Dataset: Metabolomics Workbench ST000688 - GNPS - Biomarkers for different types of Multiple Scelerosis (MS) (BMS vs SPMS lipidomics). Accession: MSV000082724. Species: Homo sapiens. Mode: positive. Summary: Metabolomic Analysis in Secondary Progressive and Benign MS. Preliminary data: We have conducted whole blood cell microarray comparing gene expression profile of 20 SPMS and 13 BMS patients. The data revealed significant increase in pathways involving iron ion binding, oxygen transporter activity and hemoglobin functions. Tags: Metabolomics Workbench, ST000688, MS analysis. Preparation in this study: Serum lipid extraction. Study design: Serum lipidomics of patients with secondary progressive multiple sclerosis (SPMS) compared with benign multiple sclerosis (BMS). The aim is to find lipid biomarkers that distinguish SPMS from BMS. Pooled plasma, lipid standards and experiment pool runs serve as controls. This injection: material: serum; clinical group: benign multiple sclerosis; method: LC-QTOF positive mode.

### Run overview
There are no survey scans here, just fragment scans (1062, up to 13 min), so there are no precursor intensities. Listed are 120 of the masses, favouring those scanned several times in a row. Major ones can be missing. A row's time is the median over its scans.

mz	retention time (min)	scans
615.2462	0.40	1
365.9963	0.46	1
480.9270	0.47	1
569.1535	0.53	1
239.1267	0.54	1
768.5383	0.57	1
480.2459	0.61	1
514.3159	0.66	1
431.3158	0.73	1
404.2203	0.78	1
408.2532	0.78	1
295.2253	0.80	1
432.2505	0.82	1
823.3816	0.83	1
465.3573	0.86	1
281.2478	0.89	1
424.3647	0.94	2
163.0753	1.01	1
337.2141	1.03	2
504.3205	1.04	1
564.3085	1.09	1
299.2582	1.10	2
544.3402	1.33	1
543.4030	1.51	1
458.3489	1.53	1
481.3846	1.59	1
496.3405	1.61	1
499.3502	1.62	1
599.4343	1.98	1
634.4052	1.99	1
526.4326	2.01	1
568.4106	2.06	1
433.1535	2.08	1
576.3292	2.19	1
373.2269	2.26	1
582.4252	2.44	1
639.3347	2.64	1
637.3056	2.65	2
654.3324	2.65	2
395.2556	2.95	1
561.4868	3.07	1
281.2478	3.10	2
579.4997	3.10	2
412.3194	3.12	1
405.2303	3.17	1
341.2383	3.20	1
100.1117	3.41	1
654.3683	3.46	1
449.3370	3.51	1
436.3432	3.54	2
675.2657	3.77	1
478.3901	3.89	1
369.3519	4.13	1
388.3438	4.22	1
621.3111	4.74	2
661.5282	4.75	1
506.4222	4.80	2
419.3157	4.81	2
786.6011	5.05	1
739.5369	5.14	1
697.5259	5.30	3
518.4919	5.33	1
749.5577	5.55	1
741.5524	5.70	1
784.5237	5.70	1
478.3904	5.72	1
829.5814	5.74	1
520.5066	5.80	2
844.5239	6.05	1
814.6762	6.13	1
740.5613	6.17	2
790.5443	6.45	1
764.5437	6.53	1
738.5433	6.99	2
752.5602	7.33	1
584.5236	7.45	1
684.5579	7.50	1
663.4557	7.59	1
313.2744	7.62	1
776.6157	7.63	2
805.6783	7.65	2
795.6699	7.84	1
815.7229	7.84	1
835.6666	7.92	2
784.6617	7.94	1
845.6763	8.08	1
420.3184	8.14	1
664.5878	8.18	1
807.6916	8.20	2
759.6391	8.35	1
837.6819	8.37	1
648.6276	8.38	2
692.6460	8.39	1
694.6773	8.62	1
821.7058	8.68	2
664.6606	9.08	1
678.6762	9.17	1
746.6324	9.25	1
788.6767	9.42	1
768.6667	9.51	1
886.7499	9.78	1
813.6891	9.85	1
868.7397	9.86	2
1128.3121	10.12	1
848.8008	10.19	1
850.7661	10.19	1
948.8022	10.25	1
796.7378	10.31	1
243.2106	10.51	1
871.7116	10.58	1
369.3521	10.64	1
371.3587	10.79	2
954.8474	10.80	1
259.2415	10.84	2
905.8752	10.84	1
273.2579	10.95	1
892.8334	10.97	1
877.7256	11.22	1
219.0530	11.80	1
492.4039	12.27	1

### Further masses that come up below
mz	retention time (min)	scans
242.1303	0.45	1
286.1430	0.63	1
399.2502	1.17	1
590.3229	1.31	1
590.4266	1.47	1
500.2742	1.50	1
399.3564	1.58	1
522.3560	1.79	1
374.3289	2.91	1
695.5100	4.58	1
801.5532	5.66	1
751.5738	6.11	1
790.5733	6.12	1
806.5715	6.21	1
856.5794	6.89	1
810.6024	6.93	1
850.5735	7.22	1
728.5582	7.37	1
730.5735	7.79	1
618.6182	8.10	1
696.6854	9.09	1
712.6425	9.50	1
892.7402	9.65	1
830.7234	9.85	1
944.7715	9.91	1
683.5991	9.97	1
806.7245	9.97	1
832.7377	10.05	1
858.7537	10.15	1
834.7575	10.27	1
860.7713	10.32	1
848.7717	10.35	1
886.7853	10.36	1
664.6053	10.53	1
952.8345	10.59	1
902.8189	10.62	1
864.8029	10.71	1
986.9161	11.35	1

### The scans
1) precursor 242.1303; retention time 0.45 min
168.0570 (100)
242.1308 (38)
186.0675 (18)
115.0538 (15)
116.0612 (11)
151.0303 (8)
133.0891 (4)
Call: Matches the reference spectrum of threo-Dihydrobupropion. Formula C13H20ClNO, ion [M+H]+, structure CC(NC(C)(C)C)C(O)c1cccc(Cl)c1.
Assigned peaks:
  115.0538 C9H7+
  116.0612 C9H8+•
  168.0570 C9H11ClN+ (loss of C4H10O)
  186.0675 C9H13ClNO+ from *NC(C)C(O)c1cccc(Cl)c1
  242.1308 C13H21ClNO+ precursor

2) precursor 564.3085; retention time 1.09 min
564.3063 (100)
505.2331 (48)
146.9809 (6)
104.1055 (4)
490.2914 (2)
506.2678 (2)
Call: A weak lead: LPC 20:5, C28H48NO7P, [M+Na]+. Confidence 0.66.
Assigned peaks:
  146.9809 C2H5NaO4P+
  505.2331 C25H39NaO7P+ (loss of C3H9N)
  564.3063 C28H48NNaO7P+ precursor

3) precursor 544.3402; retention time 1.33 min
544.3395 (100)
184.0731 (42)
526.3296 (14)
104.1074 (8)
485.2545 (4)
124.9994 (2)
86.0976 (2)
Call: LPC 20:4, C28H50NO7P, [M+H]+; lysophosphatidylcholine by its class-specific fragments.
Assigned peaks:
  104.1074 C5H14NO+
  124.9994 C2H6O4P+
  184.0731 C5H15NO4P+
  526.3296 C28H49NO6P+ (loss of H2O)
  544.3395 C28H51NO7P+ precursor

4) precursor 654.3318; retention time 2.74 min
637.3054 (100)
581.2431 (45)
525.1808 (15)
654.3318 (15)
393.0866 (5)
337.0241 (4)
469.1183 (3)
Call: [M+NH4]+ of C33H50O8P2; best candidate, uncertain: CC(C)(C)c1ccc(OP2(=O)OCC3(CO2)COP(=O)(Oc2ccc(C(C)(C)C)cc2C(C)(C)C)OC3)c(C(C)(C)C)c1. Confidence 0.63.
Possible structures for C33H50O8P2 [M+NH4]+ (probability):
  0.63 CC(C)(C)c1ccc(OP2(=O)OCC3(CO2)COP(=O)(Oc2ccc(C(C)(C)C)cc2C(C)(C)C)OC3)c(C(C)(C)C)c1
  0.37 none of these
Assigned peaks:
  393.0866 C15H23O8P2+
  525.1808 C25H35O8P2+ (loss of C8H19N)
  581.2431 C29H43O8P2+ (loss of C4H11N)
  637.3054 C33H51O8P2+ (loss of NH3)
  654.3318 C33H54NO8P2+ precursor

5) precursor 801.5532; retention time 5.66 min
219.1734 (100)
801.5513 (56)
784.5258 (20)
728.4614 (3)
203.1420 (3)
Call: [M+NH4]+ of C48H69N3O6; best candidate, uncertain: Irganox 3114, CC(C)(C)c1cc(Cn2c(=O)n(Cc3cc(C(C)(C)C)c(O)c(C(C)(C)C)c3)c(=O)n(Cc3cc(C(C)(C)C)c(O)c(C(C)(C)C)c3)c2=O)cc(C(C)(C)C)c1O. Confidence 0.65. Likely class: Benzene and substituted derivatives.
Possible structures for C48H69N3O6 [M+NH4]+ (probability):
  0.65 Irganox 3114, CC(C)(C)c1cc(Cn2c(=O)n(Cc3cc(C(C)(C)C)c(O)c(C(C)(C)C)c3)c(=O)n(Cc3cc(C(C)(C)C)c(O)c(C(C)(C)C)c3)c2=O)cc(C(C)(C)C)c1O
  0.35 none of these
Assigned peaks:
  219.1734 C15H23O+
  784.5258 C48H70N3O6+ (loss of NH3)
  801.5513 C48H73N4O6+ precursor

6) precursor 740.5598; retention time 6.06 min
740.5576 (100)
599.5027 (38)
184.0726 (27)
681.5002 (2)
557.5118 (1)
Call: ether phosphatidylcholine; PC O-34:4; C42H78NO7P; [M+H]+.
Assigned peaks:
  184.0726 C5H15NO4P+
  599.5027 C39H67O4+
  740.5576 C42H79NO7P+ precursor

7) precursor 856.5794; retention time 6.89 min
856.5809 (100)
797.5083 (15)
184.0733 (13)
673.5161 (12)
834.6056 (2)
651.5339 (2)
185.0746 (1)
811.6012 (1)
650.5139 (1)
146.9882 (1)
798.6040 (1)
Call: Probably PC 40:6, C48H84NO8P, as [M+Na]+. A better scan would help confirm this. Confidence 0.75.
Assigned peaks:
  797.5083 C45H75NaO8P+ (loss of C3H9N)
  856.5809 C48H84NNaO8P+ precursor

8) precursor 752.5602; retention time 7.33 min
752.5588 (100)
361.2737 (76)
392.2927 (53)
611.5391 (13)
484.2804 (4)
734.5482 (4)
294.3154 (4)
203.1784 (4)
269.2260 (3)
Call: [M+H]+ of PE O-38:5, C43H78NO7P. Confidence 0.99.
Assigned peaks:
  203.1784 C15H23+
  269.2260 C20H29+
  294.3154 C20H40N+
  361.2737 C23H37O3+
  484.2804 C25H43NO6P+
  611.5391 C41H71O3+ (loss of C2H8NO4P)
  734.5482 C43H77NO6P+ (loss of H2O)
  752.5588 C43H79NO7P+ precursor

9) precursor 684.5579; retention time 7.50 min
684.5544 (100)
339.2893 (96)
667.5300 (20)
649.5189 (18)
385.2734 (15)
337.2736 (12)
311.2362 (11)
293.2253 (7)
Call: [M+NH4]+ of DG 18:1_22:6, C43H70O5 (rule-based lipid annotation).
Assigned peaks:
  293.2253 C22H29+
  311.2362 C22H31O+
  337.2736 C21H37O3+
  339.2893 C21H39O3+
  385.2734 C25H37O3+
  649.5189 C43H69O4+ (loss of H2O + NH3)
  667.5300 C43H71O5+ (loss of NH3)
  684.5544 C43H74NO5+ precursor

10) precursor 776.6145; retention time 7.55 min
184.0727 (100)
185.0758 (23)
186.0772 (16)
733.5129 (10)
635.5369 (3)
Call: Level 3: PC 35:0 | C43H86NO8P | [M+H]+.
Assigned peaks:
  184.0727 C5H15NO4P+

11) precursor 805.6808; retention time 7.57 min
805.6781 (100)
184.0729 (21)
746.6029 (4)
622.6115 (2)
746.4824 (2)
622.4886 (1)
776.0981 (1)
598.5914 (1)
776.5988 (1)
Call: Probably SM 40:0;O3, C45H93N2O7P, as [M+H]+. A better scan would help confirm this. Confidence 0.72.
Assigned peaks:
  184.0729 C5H15NO4P+
  622.6115 C40H80NO3+ (loss of C5H14NO4P)
  746.6029 C42H85NO7P+ (loss of C3H9N)
  805.6781 C45H94N2O7P+ precursor

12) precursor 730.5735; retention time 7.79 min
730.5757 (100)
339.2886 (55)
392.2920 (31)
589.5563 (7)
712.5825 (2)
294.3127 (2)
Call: A weak lead: PE O-36:2, C41H80NO7P, [M+H]+. Confidence 0.54.
Assigned peaks:
  339.2886 C21H39O3+
  589.5563 C39H73O3+ (loss of C2H8NO4P)
  730.5757 C41H81NO7P+ precursor

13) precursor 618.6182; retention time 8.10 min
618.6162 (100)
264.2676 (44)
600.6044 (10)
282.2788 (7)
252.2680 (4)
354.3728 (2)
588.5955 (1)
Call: ceramide; Cer 18:1;O2/23:0; C41H81NO3; [M+H-H2O]+. Double-bond positions are not determined.
Assigned peaks:
  252.2680 C17H34N+
  264.2676 C18H34N+
  282.2788 C18H36NO+
  600.6044 C41H78NO+ (loss of H2O)
  618.6162 C41H80NO2+ precursor

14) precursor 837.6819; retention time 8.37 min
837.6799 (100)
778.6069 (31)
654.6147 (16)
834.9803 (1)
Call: [M+Na]+ of SM 42:1;O2, C47H95N2O6P. Confidence 0.94.
Assigned peaks:
  778.6069 C44H86NNaO6P+ (loss of C3H9N)
  837.6799 C47H95N2NaO6P+ precursor

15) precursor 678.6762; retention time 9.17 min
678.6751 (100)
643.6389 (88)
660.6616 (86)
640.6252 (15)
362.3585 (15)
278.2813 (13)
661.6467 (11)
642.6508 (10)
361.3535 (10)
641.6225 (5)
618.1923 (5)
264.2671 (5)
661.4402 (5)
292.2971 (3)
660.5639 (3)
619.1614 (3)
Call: A weak lead: Cer 44:1;O2, C44H87NO3, [M+H]+. Confidence 0.62.
Assigned peaks:
  264.2671 C18H34N+
  642.6508 C44H84NO+ (loss of 2 H2O)
  643.6389 C44H83O2+ (loss of H2O + NH3)
  660.6616 C44H86NO2+ (loss of H2O)
  661.6467 C44H85O3+ (loss of NH3)
  678.6751 C44H88NO3+ precursor

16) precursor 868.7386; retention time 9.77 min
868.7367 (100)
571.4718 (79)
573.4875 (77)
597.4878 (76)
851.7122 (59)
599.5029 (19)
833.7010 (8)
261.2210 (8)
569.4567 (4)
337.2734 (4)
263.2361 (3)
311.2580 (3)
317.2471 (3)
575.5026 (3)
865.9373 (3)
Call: Level 3: TG 52:6 | C55H94O6 | [M+NH4]+.
Assigned peaks:
  261.2210 C18H29O+
  263.2361 C18H31O+
  337.2734 C21H37O3+
  569.4567 C37H61O4+
  571.4718 C37H63O4+
  573.4875 C37H65O4+
  597.4878 C39H65O4+
  599.5029 C39H67O4+
  833.7010 C55H93O5+ (loss of H2O + NH3)
  851.7122 C55H95O6+ (loss of NH3)
  868.7367 C55H98NO6+ precursor

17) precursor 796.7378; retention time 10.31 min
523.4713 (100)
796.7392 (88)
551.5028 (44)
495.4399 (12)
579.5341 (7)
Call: Lipid: TG 46:0 (C49H94O6, [M+NH4]+).
Assigned peaks:
  495.4399 C31H59O4+
  523.4713 C33H63O4+
  551.5028 C35H67O4+
  579.5341 C37H71O4+
  796.7392 C49H98NO6+ precursor

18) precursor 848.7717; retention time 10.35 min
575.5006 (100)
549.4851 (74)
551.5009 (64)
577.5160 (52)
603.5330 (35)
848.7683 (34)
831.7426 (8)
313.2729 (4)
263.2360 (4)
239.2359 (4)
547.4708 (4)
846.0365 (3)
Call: [M+NH4]+ of TG 50:2, C53H98O6 (rule-based lipid annotation).
Assigned peaks:
  549.4851 C35H65O4+
  551.5009 C35H67O4+
  575.5006 C37H67O4+
  577.5160 C37H69O4+
  603.5330 C39H71O4+
  831.7426 C53H99O6+ (loss of NH3)
  848.7683 C53H102NO6+ precursor

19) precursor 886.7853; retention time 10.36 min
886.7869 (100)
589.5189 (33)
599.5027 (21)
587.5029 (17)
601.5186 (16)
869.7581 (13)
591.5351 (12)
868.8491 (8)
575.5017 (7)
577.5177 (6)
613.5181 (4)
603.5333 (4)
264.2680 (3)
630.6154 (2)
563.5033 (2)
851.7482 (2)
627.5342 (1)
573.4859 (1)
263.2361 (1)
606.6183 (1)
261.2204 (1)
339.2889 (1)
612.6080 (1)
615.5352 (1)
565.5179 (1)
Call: Lipid: TG 53:4 (C56H100O6, [M+NH4]+).
Assigned peaks:
  263.2361 C18H31O+
  264.2680 C18H34N+
  563.5033 C36H67O4+
  573.4859 C37H65O4+
  575.5017 C37H67O4+
  577.5177 C37H69O4+
  587.5029 C38H67O4+
  589.5189 C38H69O4+
  591.5351 C38H71O4+
  599.5027 C39H67O4+
  601.5186 C39H69O4+
  603.5333 C39H71O4+
  606.6183 C40H80NO2+
  613.5181 C40H69O4+
  627.5342 C41H71O4+
  630.6154 C42H80NO2+
  851.7482 C56H99O5+ (loss of H2O + NH3)
  869.7581 C56H101O6+ (loss of NH3)
  886.7869 C56H104NO6+ precursor

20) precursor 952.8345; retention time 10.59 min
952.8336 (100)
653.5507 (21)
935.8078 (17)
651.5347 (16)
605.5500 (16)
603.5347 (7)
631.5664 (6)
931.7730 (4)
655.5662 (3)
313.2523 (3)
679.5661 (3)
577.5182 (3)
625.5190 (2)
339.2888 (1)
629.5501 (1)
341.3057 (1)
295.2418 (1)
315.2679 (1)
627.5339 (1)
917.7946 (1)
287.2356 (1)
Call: [M+NH4]+ of TG 58:6, C61H106O6 (rule-based lipid annotation). Only the total of carbons and double bonds is known.
Assigned peaks:
  295.2418 C22H31+
  313.2523 C22H33O+
  315.2679 C22H35O+
  339.2888 C21H39O3+
  341.3057 C21H41O3+
  577.5182 C37H69O4+
  603.5347 C39H71O4+
  605.5500 C39H73O4+
  625.5190 C41H69O4+
  627.5339 C41H71O4+
  629.5501 C41H73O4+
  631.5664 C41H75O4+
  651.5347 C43H71O4+
  653.5507 C43H73O4+
  655.5662 C43H75O4+
  679.5661 C45H75O4+
  917.7946 C61H105O5+ (loss of H2O + NH3)
  935.8078 C61H107O6+ (loss of NH3)
  952.8336 C61H110NO6+ precursor

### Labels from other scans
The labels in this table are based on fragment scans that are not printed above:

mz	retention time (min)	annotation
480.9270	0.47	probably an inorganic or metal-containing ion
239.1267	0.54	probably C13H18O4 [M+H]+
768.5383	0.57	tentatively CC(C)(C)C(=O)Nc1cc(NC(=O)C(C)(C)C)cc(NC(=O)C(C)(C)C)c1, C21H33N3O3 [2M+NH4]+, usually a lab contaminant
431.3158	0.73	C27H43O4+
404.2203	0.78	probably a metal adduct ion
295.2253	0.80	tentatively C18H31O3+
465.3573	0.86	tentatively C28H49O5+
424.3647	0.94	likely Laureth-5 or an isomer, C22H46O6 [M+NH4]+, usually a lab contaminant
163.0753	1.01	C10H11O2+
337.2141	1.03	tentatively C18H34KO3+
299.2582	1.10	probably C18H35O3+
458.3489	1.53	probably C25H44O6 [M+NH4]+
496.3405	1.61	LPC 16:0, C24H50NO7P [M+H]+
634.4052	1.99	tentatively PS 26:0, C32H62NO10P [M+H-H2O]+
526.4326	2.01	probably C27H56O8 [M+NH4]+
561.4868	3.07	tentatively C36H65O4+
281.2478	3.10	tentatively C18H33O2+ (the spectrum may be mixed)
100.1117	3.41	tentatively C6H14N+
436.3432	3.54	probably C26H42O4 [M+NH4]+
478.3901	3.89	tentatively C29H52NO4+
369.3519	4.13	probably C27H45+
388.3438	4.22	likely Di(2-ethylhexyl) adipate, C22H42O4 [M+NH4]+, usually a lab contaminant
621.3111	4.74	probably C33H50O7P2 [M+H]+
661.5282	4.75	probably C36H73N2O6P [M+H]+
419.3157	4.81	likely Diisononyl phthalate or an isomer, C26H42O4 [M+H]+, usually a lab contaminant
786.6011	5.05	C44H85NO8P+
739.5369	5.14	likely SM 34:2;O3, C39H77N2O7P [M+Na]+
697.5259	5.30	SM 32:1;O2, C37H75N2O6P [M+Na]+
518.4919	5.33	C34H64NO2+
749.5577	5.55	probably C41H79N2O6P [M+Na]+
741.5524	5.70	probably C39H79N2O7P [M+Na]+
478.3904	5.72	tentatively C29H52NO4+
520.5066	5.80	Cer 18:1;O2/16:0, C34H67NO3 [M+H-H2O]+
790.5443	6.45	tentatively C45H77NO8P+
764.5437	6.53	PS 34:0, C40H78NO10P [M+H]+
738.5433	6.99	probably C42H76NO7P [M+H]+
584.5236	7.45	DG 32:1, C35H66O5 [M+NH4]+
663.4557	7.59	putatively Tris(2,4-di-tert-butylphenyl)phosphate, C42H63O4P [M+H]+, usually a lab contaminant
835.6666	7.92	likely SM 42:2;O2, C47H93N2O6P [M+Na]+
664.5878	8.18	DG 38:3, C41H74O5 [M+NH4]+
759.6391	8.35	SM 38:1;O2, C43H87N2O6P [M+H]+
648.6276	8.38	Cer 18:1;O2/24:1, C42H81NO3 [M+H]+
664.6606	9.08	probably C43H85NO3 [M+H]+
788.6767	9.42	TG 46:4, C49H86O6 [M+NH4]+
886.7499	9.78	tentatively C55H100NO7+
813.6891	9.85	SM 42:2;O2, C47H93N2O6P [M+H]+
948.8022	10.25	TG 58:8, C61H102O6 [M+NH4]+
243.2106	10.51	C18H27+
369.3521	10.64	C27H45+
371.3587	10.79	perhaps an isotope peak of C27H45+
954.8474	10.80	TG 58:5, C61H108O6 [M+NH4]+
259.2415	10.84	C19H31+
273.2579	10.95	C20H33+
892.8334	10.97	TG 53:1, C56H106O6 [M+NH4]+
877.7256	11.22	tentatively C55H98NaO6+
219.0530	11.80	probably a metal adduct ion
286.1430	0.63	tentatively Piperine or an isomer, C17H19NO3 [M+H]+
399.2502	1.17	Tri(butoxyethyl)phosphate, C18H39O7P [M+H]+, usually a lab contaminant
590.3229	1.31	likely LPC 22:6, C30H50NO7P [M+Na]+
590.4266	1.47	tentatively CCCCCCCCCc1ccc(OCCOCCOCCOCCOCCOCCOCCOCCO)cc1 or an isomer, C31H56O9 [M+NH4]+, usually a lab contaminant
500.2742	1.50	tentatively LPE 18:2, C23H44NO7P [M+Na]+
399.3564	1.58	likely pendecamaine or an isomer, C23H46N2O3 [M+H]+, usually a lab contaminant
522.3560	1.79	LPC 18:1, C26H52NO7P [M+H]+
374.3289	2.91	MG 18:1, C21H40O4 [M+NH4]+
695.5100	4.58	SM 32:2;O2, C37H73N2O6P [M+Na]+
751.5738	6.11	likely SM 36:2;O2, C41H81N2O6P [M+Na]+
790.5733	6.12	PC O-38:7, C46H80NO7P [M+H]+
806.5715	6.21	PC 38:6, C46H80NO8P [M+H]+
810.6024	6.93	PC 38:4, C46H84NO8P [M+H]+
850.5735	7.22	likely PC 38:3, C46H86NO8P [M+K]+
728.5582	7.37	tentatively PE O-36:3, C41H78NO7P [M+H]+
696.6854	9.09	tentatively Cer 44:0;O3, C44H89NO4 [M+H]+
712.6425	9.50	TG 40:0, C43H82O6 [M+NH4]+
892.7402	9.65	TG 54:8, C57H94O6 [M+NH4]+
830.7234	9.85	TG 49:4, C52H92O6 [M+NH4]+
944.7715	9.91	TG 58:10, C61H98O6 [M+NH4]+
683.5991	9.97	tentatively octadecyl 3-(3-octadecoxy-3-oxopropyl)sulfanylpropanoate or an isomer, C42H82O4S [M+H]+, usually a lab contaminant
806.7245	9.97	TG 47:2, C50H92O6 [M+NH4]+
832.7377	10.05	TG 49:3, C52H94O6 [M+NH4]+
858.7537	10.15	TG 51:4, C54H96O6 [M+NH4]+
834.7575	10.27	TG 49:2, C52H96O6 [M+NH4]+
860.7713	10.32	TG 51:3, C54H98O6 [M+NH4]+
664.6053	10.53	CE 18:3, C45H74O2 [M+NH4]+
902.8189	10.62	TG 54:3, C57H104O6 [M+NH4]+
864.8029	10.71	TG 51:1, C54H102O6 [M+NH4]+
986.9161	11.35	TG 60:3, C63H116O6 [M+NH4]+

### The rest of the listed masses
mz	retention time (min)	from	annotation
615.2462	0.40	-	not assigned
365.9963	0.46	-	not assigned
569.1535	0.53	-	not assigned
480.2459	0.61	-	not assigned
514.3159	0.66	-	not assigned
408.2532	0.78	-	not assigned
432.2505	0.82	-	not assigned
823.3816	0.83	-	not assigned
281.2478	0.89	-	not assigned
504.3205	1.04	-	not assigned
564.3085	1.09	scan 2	tentatively LPC 20:5, C28H48NO7P [M+Na]+
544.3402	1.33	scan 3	LPC 20:4, C28H50NO7P [M+H]+
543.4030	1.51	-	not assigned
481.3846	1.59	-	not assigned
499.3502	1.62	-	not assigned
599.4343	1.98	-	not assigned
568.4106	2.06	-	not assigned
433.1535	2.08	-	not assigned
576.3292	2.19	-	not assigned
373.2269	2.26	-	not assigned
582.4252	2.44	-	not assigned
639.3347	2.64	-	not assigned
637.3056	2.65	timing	probably [M+H]+ of the molecule that gives 654.3324 (C33H50O8P2), usually a lab contaminant
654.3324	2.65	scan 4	tentatively CC(C)(C)c1ccc(OP2(=O)OCC3(CO2)COP(=O)(Oc2ccc(C(C)(C)C)cc2C(C)(C)C)OC3)c(C(C)(C)C)c1, C33H50O8P2 [M+NH4]+, usually a lab contaminant
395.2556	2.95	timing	probably [M+K]+ of the molecule that gives 374.3289 (MG 18:1)
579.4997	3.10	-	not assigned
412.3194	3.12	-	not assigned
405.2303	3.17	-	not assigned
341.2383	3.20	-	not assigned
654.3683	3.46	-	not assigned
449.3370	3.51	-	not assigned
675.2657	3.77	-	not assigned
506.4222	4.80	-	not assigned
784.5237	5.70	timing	probably [M+H]+ of the molecule that gives 801.5532 (tentatively Irganox 3114), usually a lab contaminant
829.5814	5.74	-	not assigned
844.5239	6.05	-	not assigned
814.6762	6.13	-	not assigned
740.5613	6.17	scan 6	PC O-34:4, C42H78NO7P [M+H]+
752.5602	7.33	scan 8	PE O-38:5, C43H78NO7P [M+H]+
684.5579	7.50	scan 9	DG 18:1_22:6, C43H70O5 [M+NH4]+
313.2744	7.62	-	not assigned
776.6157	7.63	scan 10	PC 35:0, C43H86NO8P [M+H]+
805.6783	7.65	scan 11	likely SM 40:0;O3, C45H93N2O7P [M+H]+
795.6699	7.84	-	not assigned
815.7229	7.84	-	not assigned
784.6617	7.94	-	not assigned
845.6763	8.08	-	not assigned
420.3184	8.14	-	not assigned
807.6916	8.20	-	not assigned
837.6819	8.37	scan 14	SM 42:1;O2, C47H95N2O6P [M+Na]+
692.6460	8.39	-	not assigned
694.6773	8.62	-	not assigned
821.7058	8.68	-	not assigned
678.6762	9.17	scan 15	tentatively Cer 44:1;O2, C44H87NO3 [M+H]+
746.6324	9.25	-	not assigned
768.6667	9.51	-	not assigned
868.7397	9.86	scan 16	TG 52:6, C55H94O6 [M+NH4]+
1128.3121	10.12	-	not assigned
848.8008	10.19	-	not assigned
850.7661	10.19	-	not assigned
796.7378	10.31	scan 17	TG 46:0, C49H94O6 [M+NH4]+
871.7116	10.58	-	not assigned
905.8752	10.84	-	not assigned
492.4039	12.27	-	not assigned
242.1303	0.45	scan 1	putatively threo-Dihydrobupropion, C13H20ClNO [M+H]+
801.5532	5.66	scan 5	tentatively Irganox 3114, C48H69N3O6 [M+NH4]+, usually a lab contaminant
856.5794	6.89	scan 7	likely PC 40:6, C48H84NO8P [M+Na]+
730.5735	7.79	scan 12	tentatively PE O-36:2, C41H80NO7P [M+H]+
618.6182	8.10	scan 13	Cer 18:1;O2/23:0, C41H81NO3 [M+H-H2O]+
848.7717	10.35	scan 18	TG 50:2, C53H98O6 [M+NH4]+
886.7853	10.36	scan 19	TG 53:4, C56H100O6 [M+NH4]+
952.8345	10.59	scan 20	TG 58:6, C61H106O6 [M+NH4]+

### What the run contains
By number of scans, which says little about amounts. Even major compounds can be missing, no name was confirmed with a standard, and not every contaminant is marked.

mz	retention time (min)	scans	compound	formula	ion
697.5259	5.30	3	SM 32:1;O2	C37H75N2O6P	[M+Na]+
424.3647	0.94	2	likely Laureth-5 or an isomer, usually a lab contaminant	C22H46O6	[M+NH4]+
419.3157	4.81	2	likely Diisononyl phthalate or an isomer, usually a lab contaminant	C26H42O4	[M+H]+
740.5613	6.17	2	PC O-34:4	C42H78NO7P	[M+H]+
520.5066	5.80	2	Cer 18:1;O2/16:0	C34H67NO3	[M+H-H2O]+
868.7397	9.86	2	TG 52:6	C55H94O6	[M+NH4]+
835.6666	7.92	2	likely SM 42:2;O2	C47H93N2O6P	[M+Na]+
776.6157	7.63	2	PC 35:0	C43H86NO8P	[M+H]+
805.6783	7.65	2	likely SM 40:0;O3	C45H93N2O7P	[M+H]+
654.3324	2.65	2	tentatively CC(C)(C)c1ccc(OP2(=O)OCC3(CO2)COP(=O)(Oc2ccc(C(C)(C)C)cc2C(C)(C)C)OC3)c(C(C)(C)C)c1, usually a lab contaminant	C33H50O8P2	[M+NH4]+
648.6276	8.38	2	Cer 18:1;O2/24:1	C42H81NO3	[M+H]+
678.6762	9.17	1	tentatively Cer 44:1;O2	C44H87NO3	[M+H]+
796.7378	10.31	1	TG 46:0	C49H94O6	[M+NH4]+
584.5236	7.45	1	DG 32:1	C35H66O5	[M+NH4]+
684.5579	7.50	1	DG 18:1_22:6	C43H70O5	[M+NH4]+
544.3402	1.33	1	LPC 20:4	C28H50NO7P	[M+H]+
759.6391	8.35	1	SM 38:1;O2	C43H87N2O6P	[M+H]+
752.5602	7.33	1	PE O-38:5	C43H78NO7P	[M+H]+
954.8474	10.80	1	TG 58:5	C61H108O6	[M+NH4]+
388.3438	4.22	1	likely Di(2-ethylhexyl) adipate, usually a lab contaminant	C22H42O4	[M+NH4]+
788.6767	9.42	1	TG 46:4	C49H86O6	[M+NH4]+
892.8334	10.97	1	TG 53:1	C56H106O6	[M+NH4]+
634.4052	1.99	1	tentatively PS 26:0	C32H62NO10P	[M+H-H2O]+
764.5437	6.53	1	PS 34:0	C40H78NO10P	[M+H]+
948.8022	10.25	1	TG 58:8	C61H102O6	[M+NH4]+
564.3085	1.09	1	tentatively LPC 20:5	C28H48NO7P	[M+Na]+
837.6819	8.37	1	SM 42:1;O2	C47H95N2O6P	[M+Na]+
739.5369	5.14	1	likely SM 34:2;O3	C39H77N2O7P	[M+Na]+
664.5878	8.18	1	DG 38:3	C41H74O5	[M+NH4]+
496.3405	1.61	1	LPC 16:0	C24H50NO7P	[M+H]+
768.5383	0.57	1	tentatively CC(C)(C)C(=O)Nc1cc(NC(=O)C(C)(C)C)cc(NC(=O)C(C)(C)C)c1, usually a lab contaminant	C21H33N3O3	[2M+NH4]+
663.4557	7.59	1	putatively Tris(2,4-di-tert-butylphenyl)phosphate, usually a lab contaminant	C42H63O4P	[M+H]+
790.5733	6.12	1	PC O-38:7	C46H80NO7P	[M+H]+
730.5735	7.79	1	tentatively PE O-36:2	C41H80NO7P	[M+H]+
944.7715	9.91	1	TG 58:10	C61H98O6	[M+NH4]+
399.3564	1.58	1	likely pendecamaine or an isomer, usually a lab contaminant	C23H46N2O3	[M+H]+
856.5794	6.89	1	likely PC 40:6	C48H84NO8P	[M+Na]+
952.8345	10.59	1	TG 58:6	C61H106O6	[M+NH4]+
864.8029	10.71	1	TG 51:1	C54H102O6	[M+NH4]+
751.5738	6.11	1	likely SM 36:2;O2	C41H81N2O6P	[M+Na]+
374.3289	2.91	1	MG 18:1	C21H40O4	[M+NH4]+
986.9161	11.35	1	TG 60:3	C63H116O6	[M+NH4]+
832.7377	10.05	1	TG 49:3	C52H94O6	[M+NH4]+
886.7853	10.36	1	TG 53:4	C56H100O6	[M+NH4]+
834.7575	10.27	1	TG 49:2	C52H96O6	[M+NH4]+
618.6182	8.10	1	Cer 18:1;O2/23:0	C41H81NO3	[M+H-H2O]+
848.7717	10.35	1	TG 50:2	C53H98O6	[M+NH4]+
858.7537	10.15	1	TG 51:4	C54H96O6	[M+NH4]+
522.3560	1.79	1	LPC 18:1	C26H52NO7P	[M+H]+
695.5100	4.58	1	SM 32:2;O2	C37H73N2O6P	[M+Na]+
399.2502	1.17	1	Tri(butoxyethyl)phosphate, usually a lab contaminant	C18H39O7P	[M+H]+
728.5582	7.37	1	tentatively PE O-36:3	C41H78NO7P	[M+H]+
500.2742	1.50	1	tentatively LPE 18:2	C23H44NO7P	[M+Na]+
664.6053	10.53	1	CE 18:3	C45H74O2	[M+NH4]+
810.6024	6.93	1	PC 38:4	C46H84NO8P	[M+H]+
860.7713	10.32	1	TG 51:3	C54H98O6	[M+NH4]+
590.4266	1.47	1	tentatively CCCCCCCCCc1ccc(OCCOCCOCCOCCOCCOCCOCCOCCO)cc1 or an isomer, usually a lab contaminant	C31H56O9	[M+NH4]+
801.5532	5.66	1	tentatively Irganox 3114, usually a lab contaminant	C48H69N3O6	[M+NH4]+
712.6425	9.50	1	TG 40:0	C43H82O6	[M+NH4]+
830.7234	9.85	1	TG 49:4	C52H92O6	[M+NH4]+
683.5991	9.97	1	tentatively octadecyl 3-(3-octadecoxy-3-oxopropyl)sulfanylpropanoate or an isomer, usually a lab contaminant	C42H82O4S	[M+H]+
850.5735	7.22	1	likely PC 38:3	C46H86NO8P	[M+K]+
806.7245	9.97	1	TG 47:2	C50H92O6	[M+NH4]+
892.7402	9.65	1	TG 54:8	C57H94O6	[M+NH4]+
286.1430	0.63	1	tentatively Piperine or an isomer	C17H19NO3	[M+H]+
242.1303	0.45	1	putatively threo-Dihydrobupropion	C13H20ClNO	[M+H]+
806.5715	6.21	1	PC 38:6	C46H80NO8P	[M+H]+
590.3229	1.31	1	likely LPC 22:6	C30H50NO7P	[M+Na]+
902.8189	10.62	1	TG 54:3	C57H104O6	[M+NH4]+
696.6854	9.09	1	tentatively Cer 44:0;O3	C44H89NO4	[M+H]+